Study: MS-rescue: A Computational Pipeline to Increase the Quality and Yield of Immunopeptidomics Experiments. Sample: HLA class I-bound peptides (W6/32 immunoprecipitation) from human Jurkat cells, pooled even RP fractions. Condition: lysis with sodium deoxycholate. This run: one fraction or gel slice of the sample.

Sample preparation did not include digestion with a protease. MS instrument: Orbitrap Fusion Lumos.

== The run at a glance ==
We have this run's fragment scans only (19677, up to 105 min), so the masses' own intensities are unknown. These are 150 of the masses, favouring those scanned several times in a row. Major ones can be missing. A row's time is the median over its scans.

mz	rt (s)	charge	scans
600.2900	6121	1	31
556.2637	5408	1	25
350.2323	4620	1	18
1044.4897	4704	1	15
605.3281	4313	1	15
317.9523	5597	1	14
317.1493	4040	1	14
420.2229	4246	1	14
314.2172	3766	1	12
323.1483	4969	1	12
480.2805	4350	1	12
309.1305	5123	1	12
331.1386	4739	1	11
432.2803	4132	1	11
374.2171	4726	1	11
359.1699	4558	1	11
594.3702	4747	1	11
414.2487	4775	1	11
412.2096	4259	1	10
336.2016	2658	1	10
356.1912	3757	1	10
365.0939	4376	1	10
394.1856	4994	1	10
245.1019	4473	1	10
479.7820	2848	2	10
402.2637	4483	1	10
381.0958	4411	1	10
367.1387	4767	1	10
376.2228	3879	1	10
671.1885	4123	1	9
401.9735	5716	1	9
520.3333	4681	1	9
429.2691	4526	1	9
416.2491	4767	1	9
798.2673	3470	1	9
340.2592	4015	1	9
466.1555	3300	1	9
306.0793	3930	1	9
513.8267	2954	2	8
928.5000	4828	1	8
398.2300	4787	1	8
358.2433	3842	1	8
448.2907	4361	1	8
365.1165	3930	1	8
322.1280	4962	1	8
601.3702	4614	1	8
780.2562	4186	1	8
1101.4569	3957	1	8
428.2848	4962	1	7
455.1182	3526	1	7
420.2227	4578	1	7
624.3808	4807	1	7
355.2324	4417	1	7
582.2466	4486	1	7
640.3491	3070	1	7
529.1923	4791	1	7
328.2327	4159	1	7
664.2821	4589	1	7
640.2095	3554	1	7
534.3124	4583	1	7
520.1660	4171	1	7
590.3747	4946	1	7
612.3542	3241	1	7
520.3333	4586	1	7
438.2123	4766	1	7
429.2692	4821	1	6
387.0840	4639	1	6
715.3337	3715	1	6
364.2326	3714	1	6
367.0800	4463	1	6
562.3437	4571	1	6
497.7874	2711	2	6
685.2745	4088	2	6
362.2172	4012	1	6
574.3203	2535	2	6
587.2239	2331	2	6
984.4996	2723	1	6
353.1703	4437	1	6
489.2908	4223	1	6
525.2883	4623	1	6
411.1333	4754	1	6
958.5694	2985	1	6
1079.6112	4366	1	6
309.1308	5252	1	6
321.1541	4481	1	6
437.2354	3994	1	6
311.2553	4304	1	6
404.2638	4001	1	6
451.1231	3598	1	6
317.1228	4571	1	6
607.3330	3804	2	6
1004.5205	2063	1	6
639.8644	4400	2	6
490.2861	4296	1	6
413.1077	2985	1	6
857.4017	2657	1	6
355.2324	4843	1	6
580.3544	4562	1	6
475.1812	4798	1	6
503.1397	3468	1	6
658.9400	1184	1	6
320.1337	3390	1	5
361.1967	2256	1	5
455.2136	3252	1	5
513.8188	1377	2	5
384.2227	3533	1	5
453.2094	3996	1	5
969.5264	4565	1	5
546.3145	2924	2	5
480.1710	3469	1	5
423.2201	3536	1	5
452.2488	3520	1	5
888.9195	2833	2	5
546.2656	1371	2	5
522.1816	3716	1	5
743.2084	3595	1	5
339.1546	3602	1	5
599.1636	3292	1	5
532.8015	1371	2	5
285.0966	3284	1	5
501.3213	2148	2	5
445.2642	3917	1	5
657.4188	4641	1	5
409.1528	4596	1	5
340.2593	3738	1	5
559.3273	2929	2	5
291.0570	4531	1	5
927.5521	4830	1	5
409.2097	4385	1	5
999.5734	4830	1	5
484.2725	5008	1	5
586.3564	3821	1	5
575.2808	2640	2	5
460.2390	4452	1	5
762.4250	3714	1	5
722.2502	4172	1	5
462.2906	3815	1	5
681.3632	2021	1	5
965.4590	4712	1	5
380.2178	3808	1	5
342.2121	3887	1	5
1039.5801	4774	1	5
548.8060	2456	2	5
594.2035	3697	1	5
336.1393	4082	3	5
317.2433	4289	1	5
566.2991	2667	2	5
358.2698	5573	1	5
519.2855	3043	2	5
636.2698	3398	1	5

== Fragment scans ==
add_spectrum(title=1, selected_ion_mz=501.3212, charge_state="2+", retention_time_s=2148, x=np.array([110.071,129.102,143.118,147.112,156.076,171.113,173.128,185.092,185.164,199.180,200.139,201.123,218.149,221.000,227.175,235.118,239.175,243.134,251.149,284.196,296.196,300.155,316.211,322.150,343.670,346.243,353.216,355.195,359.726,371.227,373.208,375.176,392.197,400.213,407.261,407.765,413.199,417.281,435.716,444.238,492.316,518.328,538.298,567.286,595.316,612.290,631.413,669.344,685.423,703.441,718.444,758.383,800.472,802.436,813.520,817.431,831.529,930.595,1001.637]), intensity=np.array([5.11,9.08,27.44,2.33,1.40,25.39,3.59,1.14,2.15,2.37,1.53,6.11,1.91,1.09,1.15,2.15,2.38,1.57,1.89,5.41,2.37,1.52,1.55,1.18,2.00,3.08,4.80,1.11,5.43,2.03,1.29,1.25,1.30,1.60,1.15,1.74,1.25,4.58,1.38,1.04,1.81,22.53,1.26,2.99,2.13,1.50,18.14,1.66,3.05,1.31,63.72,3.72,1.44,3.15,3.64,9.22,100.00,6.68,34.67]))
Fragment ions: y1-H2O (129.10), a2 (143.12), y1 (147.11), b2 (171.11), y2-H2O (200.14), y2-NH3 (201.12), y2 (218.15), b3 (284.20), y6 2+ (316.21), y3 (346.24), b4-H2O (353.22), y7 2+ (359.73), b4 (371.23), internal SITA (373.21), y8-H2O 2+ (407.26), y4 (417.28), parent-H2O 2+ (492.32), y5 (518.33), y6 (631.41), y7 (718.44), y8-H2O (813.52), y8 (831.53), y9 (930.60), parent (1001.64)
Peptide: AVLSITAKAK 99%
Source protein: 26S proteasome non-ATPase regulatory subunit 1 (PSMD1, Q99460)

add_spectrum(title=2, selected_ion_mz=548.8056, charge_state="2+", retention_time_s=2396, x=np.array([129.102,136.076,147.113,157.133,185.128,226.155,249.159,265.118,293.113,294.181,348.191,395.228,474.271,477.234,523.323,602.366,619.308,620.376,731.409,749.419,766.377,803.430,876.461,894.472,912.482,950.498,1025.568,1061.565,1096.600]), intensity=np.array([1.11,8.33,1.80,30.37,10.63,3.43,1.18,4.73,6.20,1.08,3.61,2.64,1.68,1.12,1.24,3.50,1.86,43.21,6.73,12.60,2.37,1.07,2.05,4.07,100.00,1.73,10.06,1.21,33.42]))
Fragment ions: y1-H2O (129.10), immonium Y (136.08), y1 (147.11), a2 (157.13), b2 (185.13), internal PK (226.16), internal YE-CO (265.12), internal YE (293.11), y2 (294.18), b3 (348.19), y3 (395.23), internal PKTF (474.27), b4 (477.23), y4 (523.32), y5-H2O (602.37), y5 (620.38), y6-H2O (731.41), y6 (749.42), b7 (803.43), y7-H2O (894.47), y7 (912.48), b8 (950.50), y8 (1025.57), parent (1096.60)
Peptide: AIYEPKTFK 99%
Source protein: Large ribosomal subunit protein bL20m (MRPL20, Q9BYC9)

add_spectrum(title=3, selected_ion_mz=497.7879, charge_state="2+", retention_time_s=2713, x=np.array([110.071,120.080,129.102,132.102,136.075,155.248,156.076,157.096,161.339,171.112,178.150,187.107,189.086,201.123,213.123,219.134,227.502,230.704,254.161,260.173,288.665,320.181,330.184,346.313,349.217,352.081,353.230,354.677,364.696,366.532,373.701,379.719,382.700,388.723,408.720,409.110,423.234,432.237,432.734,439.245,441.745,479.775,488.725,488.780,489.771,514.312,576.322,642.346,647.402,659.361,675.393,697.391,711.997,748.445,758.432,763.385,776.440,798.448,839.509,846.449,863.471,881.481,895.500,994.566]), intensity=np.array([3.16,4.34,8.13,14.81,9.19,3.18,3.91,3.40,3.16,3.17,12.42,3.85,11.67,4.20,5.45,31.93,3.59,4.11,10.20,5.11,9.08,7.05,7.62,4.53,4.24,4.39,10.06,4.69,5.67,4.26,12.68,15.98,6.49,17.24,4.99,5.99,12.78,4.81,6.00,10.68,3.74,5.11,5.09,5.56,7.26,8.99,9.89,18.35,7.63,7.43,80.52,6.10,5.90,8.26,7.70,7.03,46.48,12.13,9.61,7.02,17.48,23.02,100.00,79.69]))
Fragment ions: y1 (132.10), internal TS (189.09), y2-H2O (201.12), y2 (219.13), internal PR (254.16), y3 (320.18), b3 (353.23), b7-H2O 2+ (379.72), b7 2+ (388.72), b8-H2O 2+ (423.23), b8 2+ (432.24), y8-H2O 2+ (439.25), parent-H2O 2+ (488.78), internal PRPPQ (576.32), y6 (642.35), a6 (647.40), b6 (675.39), a7 (748.45), b7-H2O (758.43), b7 (776.44), y7 (798.45), b8-NH3 (846.45), b8 (863.47), y8 (895.50), parent (994.57)
Peptide: VPRPPQTSL 99%
Source protein: Protein Wiz (WIZ, O95785)

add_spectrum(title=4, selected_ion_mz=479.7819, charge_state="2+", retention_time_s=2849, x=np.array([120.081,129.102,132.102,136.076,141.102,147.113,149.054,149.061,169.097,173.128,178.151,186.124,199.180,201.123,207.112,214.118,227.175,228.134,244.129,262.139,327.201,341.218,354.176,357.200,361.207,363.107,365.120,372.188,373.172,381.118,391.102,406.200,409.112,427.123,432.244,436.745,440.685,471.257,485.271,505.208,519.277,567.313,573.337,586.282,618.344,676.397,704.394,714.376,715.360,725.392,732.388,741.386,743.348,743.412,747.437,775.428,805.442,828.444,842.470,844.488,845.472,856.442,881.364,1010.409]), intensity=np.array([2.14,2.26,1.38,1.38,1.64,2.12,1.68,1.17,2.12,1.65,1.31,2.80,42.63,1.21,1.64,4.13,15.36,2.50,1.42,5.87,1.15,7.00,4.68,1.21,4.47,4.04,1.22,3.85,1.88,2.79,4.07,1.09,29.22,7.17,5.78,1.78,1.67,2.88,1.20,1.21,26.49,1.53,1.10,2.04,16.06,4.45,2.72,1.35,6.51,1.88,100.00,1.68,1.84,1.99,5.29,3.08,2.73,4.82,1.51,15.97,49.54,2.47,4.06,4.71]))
Fragment ions: y1-H2O (129.10), y1 (147.11), internal NV-CO (186.12), a2 (199.18), internal NV (214.12), b2 (227.18), internal LN (228.13), y2-H2O (244.13), y2 (262.14), internal LNV (327.20), b3 (341.22), y3 (361.21), internal NVSA (372.19), internal SAVD (373.17), y4 (432.24), y5 (519.28), y6 (618.34), y7-H2O (714.38), y7-NH3 (715.36), y7 (732.39), y8-NH3 (828.44), y8 (845.47)
Peptide: ILNVSAVDK 99%
Source protein: Heat shock cognate 71 kDa protein (HSPA8, P11142)

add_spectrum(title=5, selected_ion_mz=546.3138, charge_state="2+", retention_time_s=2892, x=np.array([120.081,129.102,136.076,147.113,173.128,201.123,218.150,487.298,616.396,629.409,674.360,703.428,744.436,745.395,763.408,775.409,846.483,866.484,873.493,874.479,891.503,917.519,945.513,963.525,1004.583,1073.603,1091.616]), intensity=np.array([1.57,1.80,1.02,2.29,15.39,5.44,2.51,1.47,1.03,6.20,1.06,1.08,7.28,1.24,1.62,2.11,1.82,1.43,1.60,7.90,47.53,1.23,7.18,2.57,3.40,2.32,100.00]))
Fragment ions: immonium F (120.08), y1-H2O (129.10), y1 (147.11), a2 (173.13), b2 (201.12), y2 (218.15), y6 (629.41), y7 (744.44), b7 (775.41), a8 (846.48), y8-H2O (873.49), b8 (874.48), y8 (891.50), a9 (917.52), b9 (945.51), y9 (1004.58), parent (1091.62)
Peptide: SIFDGRVVAK 99%
Source protein: Calcium load-activated calcium channel (TMCO1, Q9UM00)

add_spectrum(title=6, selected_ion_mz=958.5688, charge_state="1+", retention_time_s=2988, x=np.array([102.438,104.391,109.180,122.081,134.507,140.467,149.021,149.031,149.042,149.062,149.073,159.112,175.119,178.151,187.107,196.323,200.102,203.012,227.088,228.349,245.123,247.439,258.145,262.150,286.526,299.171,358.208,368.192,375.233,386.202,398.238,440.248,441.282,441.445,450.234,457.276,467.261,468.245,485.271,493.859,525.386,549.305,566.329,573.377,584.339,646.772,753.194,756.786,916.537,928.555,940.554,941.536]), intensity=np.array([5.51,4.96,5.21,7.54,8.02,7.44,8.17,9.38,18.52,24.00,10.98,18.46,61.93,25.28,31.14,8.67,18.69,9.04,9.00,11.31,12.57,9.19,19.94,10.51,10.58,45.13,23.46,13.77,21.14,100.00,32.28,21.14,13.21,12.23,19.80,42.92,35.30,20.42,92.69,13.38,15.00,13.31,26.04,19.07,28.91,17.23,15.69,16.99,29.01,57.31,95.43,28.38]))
Fragment ions: a2 (159.11), y1 (175.12), b2 (187.11), internal AQ (200.10), b3 (258.15), y2 (262.15), internal VAQ (299.17), a4 (358.21), b4-H2O (368.19), y3 (375.23), b4 (386.20), internal VAQV (398.24), y4-NH3 (457.28), b5-H2O (467.26), b5-NH3 (468.25), b5 (485.27), b6-H2O (566.33), y5 (573.38), b6 (584.34), parent-H2O (940.55), parent-NH3 (941.54)
Peptide: SVAQVVLSR 99%
Source protein: Aquaporin-3 (AQP3, Q92482)

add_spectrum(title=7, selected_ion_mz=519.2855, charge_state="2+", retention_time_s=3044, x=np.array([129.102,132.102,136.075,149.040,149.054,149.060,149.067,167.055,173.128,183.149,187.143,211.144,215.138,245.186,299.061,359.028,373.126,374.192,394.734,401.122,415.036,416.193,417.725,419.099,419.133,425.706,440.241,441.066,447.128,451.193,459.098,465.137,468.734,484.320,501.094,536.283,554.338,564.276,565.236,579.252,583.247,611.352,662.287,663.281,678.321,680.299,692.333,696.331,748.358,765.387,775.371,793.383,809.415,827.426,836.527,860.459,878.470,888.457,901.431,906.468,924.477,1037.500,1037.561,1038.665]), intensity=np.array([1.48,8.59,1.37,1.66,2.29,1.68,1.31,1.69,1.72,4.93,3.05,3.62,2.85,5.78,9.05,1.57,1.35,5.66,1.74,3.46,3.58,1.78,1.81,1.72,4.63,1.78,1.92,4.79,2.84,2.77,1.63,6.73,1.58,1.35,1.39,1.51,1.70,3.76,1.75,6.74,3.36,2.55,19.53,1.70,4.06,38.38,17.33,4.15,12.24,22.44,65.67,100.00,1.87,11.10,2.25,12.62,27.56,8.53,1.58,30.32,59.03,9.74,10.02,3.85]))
Fragment ions: y1 (132.10), a2 (183.15), internal TI-CO (187.14), b2 (211.14), internal TI (215.14), y2 (245.19), internal PSEH (451.19), a5 (536.28), b5 (564.28), internal PSEHQ (579.25), y5 (611.35), internal PSEHQT (680.30), b6 (692.33), a7 (765.39), b7-H2O (775.37), b7 (793.38), y7-H2O (809.42), y7 (827.43), a8 (878.47), b8-H2O (888.46), b8 (906.47), y8 (924.48), parent (1037.56)
Peptide: LPSEHQTIL 99%
Source protein: E3 ubiquitin-protein ligase MARCHF7 (MARCHF7, Q9H992)

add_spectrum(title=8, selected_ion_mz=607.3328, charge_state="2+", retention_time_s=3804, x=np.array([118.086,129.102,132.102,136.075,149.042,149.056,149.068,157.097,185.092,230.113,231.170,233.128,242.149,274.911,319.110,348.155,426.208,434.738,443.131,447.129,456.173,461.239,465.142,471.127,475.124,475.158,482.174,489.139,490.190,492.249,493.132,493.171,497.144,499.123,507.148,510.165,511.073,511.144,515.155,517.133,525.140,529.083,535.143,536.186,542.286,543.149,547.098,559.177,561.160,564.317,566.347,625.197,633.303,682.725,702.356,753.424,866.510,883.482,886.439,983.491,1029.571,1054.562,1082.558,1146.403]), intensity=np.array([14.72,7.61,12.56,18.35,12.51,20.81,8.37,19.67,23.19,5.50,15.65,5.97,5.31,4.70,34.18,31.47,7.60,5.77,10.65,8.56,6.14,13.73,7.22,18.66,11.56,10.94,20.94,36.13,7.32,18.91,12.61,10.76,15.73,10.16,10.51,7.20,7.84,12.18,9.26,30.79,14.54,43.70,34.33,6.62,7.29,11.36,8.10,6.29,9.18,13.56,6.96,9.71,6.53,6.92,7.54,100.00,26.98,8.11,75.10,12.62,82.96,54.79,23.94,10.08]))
Fragment ions: y1 (132.10), immonium Y (136.08), a2 (157.10), b2 (185.09), y2 (231.17), b3 (348.16), internal PRGD (426.21), b4 (461.24), b9 2+ (492.25), y7 (753.42), y8 (866.51), b8 (886.44), b9 (983.49), y9 (1029.57), a10 (1054.56), b10 (1082.56)
Peptide: SPYLPRGDPVL 99%
Source protein: Vacuolar protein sorting-associated protein 41 homolog (VPS41, P49754)

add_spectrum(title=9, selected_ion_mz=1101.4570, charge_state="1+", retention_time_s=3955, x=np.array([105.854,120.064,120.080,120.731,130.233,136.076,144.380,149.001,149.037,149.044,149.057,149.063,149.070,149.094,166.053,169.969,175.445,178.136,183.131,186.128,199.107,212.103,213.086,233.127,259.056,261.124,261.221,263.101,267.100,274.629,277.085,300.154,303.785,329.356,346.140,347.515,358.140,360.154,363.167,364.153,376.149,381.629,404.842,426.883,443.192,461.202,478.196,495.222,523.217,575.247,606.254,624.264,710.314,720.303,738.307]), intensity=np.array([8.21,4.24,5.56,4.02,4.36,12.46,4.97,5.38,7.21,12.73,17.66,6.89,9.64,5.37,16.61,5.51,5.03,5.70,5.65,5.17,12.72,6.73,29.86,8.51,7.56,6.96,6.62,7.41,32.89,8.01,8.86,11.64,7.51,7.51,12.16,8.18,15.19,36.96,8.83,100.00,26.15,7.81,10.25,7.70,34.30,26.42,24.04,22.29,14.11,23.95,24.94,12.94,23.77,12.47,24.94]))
Fragment ions: immonium F (120.08), immonium Y (136.08), y1 (166.05), internal PT (199.11), internal NP (212.10), internal PD (213.09), a2 (233.13), b2 (261.12), internal DF (263.10), y2 (267.10), y3-CH4SO (300.15), y3-H2O (346.14), internal PDF (360.15), internal FTN (363.17), y3 (364.15), b3 (376.15), internal PDFT (461.20), y4 (478.20), a4 (495.22), b4 (523.22), internal PDFTN (575.25), b5-H2O (606.25), b5 (624.26), a6 (710.31), b6-H2O (720.30), b6 (738.31)
Peptide: YPDFTNPTM[Oxidation] 99%
Source protein: Neutral alpha-glucosidase AB (GANAB, Q14697)

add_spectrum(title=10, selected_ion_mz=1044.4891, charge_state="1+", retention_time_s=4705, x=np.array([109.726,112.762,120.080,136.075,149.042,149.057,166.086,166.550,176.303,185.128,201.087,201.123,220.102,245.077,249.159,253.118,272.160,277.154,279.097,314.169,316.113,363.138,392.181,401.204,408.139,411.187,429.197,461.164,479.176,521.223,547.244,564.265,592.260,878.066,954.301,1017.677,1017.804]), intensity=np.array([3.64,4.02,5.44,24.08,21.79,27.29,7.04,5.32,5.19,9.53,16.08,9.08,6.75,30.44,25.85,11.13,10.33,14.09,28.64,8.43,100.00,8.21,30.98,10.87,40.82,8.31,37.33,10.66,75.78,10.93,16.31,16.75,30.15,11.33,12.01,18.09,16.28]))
Fragment ions: immonium F (120.08), immonium Y (136.08), y1 (166.09), a2 (249.16), y2 (253.12), internal AIS (272.16), b2 (277.15), internal EAI (314.17), internal DEA (316.11), b3 (392.18), internal EAIS (401.20), internal YDE (408.14), internal DEAI (429.20), internal YDEA (479.18), b4 (521.22), a5 (564.27), b5 (592.26)
Peptide: IYDEAISSF 99%
Source protein: Tubulin epsilon chain (TUBE1, Q9UJT0)

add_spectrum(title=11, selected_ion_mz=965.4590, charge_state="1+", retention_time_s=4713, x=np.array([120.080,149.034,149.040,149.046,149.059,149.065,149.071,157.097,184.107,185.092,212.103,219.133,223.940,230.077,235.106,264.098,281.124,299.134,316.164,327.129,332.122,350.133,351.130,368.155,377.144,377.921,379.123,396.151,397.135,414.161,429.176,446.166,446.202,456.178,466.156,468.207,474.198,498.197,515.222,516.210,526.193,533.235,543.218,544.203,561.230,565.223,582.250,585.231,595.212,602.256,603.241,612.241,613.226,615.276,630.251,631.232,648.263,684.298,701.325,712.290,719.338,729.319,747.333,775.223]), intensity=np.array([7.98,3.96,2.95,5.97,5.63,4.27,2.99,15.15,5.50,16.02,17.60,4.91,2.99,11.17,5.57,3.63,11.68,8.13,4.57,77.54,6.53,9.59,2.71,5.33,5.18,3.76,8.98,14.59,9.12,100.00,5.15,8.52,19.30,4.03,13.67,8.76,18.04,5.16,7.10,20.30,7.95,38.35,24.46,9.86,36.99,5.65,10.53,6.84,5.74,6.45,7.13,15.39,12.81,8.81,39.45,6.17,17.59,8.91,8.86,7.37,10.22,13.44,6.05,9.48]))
Fragment ions: immonium F (120.08), a2 (157.10), internal PN-CO (184.11), b2 (185.09), internal PN (212.10), y2 (219.13), internal ND (230.08), internal FS (235.11), b3 (299.13), internal PND (327.13), internal DFS-H2O (332.12), internal DFS (350.13), internal NDF (377.14), b4-H2O (396.15), b4-NH3 (397.14), b4 (414.16), internal PNDF (474.20), a5 (533.24), b5-H2O (543.22), b5-NH3 (544.20), b5 (561.23), b6-H2O (630.25), b6-NH3 (631.23), b6 (648.26), a7 (719.34), b7-H2O (729.32), b7 (747.33)
Peptide: SPNDFSVSL 99%
Source protein: SH2/SH3 adapter protein NCK1 (NCK1, P16333)

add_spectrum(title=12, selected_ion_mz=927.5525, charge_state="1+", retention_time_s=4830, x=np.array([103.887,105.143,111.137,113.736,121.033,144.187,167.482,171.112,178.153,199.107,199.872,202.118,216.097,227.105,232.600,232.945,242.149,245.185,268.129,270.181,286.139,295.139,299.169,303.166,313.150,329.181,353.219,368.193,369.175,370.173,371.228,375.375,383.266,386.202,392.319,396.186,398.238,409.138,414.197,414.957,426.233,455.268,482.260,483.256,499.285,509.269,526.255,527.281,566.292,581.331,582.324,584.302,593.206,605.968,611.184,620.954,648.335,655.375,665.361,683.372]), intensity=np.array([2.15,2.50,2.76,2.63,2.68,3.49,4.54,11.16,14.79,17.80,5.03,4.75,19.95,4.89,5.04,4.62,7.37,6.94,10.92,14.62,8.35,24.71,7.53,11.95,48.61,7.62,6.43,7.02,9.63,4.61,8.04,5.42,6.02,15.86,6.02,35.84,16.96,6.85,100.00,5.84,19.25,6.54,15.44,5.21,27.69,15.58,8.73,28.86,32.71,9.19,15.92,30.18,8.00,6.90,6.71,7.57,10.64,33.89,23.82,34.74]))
Fragment ions: a2 (171.11), b2 (199.11), internal SQ (216.10), internal QI (242.15), y2 (245.19), internal IGV (270.18), b3 (286.14), internal PSQ-H2O (295.14), internal QIG (299.17), internal PSQ (313.15), internal SQI (329.18), y4-H2O (383.27), a4 (386.20), b4-H2O (396.19), internal QIGV (398.24), b4 (414.20), internal PSQI (426.23), internal PSQIG (483.26), a5 (499.29), b5-H2O (509.27), b5 (527.28), b6-H2O (566.29), internal PSQIGV (582.32), b6 (584.30), a7 (655.38), b7-H2O (665.36), b7 (683.37)
Peptide: TPSQIGVIL 99%
Source protein: Small ribosomal subunit protein uS15 (RPS13, P62277)

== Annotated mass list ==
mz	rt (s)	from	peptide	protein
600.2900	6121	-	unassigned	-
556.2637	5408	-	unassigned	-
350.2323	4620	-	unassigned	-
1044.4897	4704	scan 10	IYDEAISSF	TUBE1
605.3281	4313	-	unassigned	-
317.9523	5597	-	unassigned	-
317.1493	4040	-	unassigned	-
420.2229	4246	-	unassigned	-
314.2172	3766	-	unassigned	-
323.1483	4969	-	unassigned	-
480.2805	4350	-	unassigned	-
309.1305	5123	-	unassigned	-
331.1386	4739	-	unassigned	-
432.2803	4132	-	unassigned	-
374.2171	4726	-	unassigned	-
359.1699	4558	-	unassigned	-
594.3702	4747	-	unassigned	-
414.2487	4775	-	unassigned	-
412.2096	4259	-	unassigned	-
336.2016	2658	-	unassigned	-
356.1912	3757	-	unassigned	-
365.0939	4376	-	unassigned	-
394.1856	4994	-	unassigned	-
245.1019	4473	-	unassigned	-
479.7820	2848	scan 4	ILNVSAVDK	HSPA8
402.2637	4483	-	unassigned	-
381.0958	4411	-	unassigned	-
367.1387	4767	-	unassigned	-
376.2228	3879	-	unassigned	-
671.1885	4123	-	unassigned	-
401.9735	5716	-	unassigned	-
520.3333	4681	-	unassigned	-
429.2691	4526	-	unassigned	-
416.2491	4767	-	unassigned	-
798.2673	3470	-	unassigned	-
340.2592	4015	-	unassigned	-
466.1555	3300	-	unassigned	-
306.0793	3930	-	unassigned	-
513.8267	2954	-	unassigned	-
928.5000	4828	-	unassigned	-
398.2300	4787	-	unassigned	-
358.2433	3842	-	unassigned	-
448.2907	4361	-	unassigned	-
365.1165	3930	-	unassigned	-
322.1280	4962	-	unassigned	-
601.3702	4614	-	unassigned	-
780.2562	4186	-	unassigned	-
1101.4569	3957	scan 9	YPDFTNPTM[Oxidation]	GANAB
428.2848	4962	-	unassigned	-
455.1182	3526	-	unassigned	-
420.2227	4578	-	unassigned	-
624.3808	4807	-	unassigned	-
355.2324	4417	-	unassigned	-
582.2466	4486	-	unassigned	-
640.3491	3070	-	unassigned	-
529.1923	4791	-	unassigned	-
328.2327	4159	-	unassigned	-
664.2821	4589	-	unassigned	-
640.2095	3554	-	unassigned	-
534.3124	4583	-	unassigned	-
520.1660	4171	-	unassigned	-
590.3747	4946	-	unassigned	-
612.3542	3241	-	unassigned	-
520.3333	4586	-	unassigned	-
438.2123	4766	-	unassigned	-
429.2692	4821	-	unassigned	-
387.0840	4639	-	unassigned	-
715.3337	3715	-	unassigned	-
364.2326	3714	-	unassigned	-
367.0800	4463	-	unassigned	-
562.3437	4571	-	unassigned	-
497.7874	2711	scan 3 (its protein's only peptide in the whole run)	VPRPPQTSL	WIZ (rests on one peptide)
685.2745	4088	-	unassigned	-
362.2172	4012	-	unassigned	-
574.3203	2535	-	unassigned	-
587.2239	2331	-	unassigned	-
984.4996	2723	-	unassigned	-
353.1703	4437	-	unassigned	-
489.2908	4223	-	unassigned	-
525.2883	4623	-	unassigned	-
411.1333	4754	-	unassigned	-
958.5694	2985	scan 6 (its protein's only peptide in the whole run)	SVAQVVLSR	AQP3 (rests on one peptide)
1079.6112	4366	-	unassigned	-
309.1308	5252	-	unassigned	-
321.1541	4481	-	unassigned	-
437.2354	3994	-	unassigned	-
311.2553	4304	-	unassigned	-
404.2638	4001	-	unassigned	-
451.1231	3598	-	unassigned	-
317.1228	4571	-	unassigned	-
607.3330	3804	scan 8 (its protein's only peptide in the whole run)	SPYLPRGDPVL	VPS41 (rests on one peptide)
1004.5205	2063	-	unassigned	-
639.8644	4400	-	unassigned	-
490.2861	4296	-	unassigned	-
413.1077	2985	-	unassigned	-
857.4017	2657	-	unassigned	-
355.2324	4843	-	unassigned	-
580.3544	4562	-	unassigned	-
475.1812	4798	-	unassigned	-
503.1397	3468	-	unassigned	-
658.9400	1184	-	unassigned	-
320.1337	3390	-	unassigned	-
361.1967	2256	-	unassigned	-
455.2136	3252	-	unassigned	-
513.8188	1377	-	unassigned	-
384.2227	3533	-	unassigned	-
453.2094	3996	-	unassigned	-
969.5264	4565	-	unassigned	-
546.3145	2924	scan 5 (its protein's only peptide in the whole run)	SIFDGRVVAK	TMCO1 (rests on one peptide)
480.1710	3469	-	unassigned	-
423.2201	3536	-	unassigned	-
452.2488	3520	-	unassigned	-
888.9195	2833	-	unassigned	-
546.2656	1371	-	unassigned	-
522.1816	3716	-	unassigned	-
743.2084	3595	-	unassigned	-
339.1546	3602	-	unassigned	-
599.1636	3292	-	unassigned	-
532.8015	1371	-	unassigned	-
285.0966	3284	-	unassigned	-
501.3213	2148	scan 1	AVLSITAKAK	PSMD1
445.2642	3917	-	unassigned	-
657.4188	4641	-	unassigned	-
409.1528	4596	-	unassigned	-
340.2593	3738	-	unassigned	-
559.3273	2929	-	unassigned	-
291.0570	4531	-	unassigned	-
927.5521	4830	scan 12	TPSQIGVIL	RPS13
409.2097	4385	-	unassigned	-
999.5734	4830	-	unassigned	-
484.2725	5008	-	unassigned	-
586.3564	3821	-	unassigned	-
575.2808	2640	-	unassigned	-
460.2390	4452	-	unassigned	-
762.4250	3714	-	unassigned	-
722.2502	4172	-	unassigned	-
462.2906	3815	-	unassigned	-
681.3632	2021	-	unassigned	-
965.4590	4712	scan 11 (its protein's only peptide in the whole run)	SPNDFSVSL	NCK1 (rests on one peptide)
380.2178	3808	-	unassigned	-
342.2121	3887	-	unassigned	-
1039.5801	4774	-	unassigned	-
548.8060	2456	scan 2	AIYEPKTFK	MRPL20
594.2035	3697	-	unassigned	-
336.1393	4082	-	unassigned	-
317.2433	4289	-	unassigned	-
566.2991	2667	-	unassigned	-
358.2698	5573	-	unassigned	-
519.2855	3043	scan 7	LPSEHQTIL	MARCHF7
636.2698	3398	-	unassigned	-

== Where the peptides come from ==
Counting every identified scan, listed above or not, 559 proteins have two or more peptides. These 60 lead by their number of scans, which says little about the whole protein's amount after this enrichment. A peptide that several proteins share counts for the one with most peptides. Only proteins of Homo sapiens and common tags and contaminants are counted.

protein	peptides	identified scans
Non-histone chromosomal protein HMG-17 (HMGN2, P05204)	20	38
Large ribosomal subunit protein uL2 (RPL8, P62917)	5	33
Histone H2B type 1-C/E/F/G/I (H2BC4, P62807) (or a close relative)	20	32
Ribosomal protein eL39-like 2 (RPL39L, Q96EH5)	2	31
High mobility group protein B1 (HMGB1, P09429) (or a close relative)	3	20
Actin, cytoplasmic 2 (ACTG1, P63261) (or a close relative)	13	16
Histone H1.2 (H1-2, P16403)	13	16
Unconventional myosin-VIIb (MYO7B, Q6PIF6)	4	16
Long-chain-fatty-acid--CoA ligase 4 (ACSL4, O60488)	4	16
FACT complex subunit SSRP1 (SSRP1, Q08945)	5	15
Albumin (ALB, P02768)	11	14
ATP-dependent RNA helicase DDX24 (DDX24, Q9GZR7)	6	13
DNA-dependent protein kinase catalytic subunit (PRKDC, P78527)	9	12
Cytoskeleton-associated protein 5 (CKAP5, Q14008)	6	12
Eukaryotic translation initiation factor 3 subunit C-like protein (EIF3CL, B5ME19) (or a close relative)	5	11
Retinoblastoma-associated protein (RB1, P06400)	5	11
Heat shock cognate 71 kDa protein (HSPA8, P11142)	2	11
Proliferation marker protein Ki-67 (MKI67, P46013)	7	10
Spectrin beta chain, non-erythrocytic 1 (SPTBN1, Q01082)	7	10
Myc proto-oncogene protein (MYC, P01106)	6	10
116 kDa U5 small nuclear ribonucleoprotein component (EFTUD2, Q15029)	5	10
Hemoglobin subunit alpha (HBA1, P69905)	3	10
Mitochondrial carrier homolog 2 (MTCH2, Q9Y6C9)	3	10
Large ribosomal subunit protein bL20m (MRPL20, Q9BYC9)	2	10
Pre-mRNA-processing-splicing factor 8 (PRPF8, Q6P2Q9)	7	9
Transformation/transcription domain-associated protein (TRRAP, Q9Y4A5)	6	9
DNA-directed RNA polymerase II subunit RPB1 (POLR2A, P24928)	5	9
Isoleucine--tRNA ligase, cytoplasmic (IARS1, P41252)	4	9
Ubiquitin-ribosomal protein eL40 fusion protein (UBA52, P62987) (or a close relative)	3	9
T-complex protein 1 subunit eta (CCT7, Q99832)	3	9
Protein FAM136A (FAM136A, Q96C01)	3	9
Ras GTPase-activating protein-binding protein 1 (G3BP1, Q13283)	2	9
Neutral alpha-glucosidase AB (GANAB, Q14697)	2	9
Sterol carrier protein 2 (SCP2, P22307)	2	9
Abnormal spindle-like microcephaly-associated protein (ASPM, Q8IZT6)	8	8
Ubiquitin-like FUBI-ribosomal protein eS30 fusion protein (FAU, P62861)	8	8
Fatty acid synthase (FASN, P49327)	7	8
Hemoglobin subunit beta (HBB, P68871)	7	8
Histone H3.3 (H3-3A, P84243) (or a close relative)	6	8
BOS complex subunit NOMO1 (NOMO1, Q15155) (or a close relative)	6	8
Nuclear pore complex protein Nup160 (NUP160, Q12769)	6	8
Mortality factor 4-like protein 1 (MORF4L1, Q9UBU8)	6	8
Histone H4 (H4C1, P62805)	5	8
RANBP2-like and GRIP domain-containing protein 1 (RGPD1, P0DJD0) (or a close relative)	5	8
Structural maintenance of chromosomes protein 4 (SMC4, Q9NTJ3)	5	8
T-complex protein 1 subunit alpha (TCP1, P17987)	5	8
U5 small nuclear ribonucleoprotein 200 kDa helicase (SNRNP200, O75643)	5	8
Hydroxymethylglutaryl-CoA synthase, cytoplasmic (HMGCS1, Q01581)	4	8
Small ribosomal subunit protein uS14 (RPS29, P62273)	3	8
DNA replication licensing factor MCM5 (MCM5, P33992)	3	8
Heterogeneous nuclear ribonucleoproteins A2/B1 (HNRNPA2B1, P22626)	4	7
Condensin-2 complex subunit D3 (NCAPD3, P42695)	3	7
26S proteasome non-ATPase regulatory subunit 1 (PSMD1, Q99460)	3	7
Poly(rC)-binding protein 2 (PCBP2, Q15366)	3	7
Leydig cell tumor 10 kDa protein homolog (C19orf53, Q9UNZ5)	3	7
Lysine-specific histone demethylase 1A (KDM1A, O60341)	2	7
DNA topoisomerase 2-alpha (TOP2A, P11388)	5	6
Heterogeneous nuclear ribonucleoprotein K (HNRNPK, P61978)	5	6
Small ribosomal subunit protein eS21 (RPS21, P63220)	5	6
Ankyrin repeat and KH domain-containing protein 1 (ANKHD1, Q8IWZ3)	5	6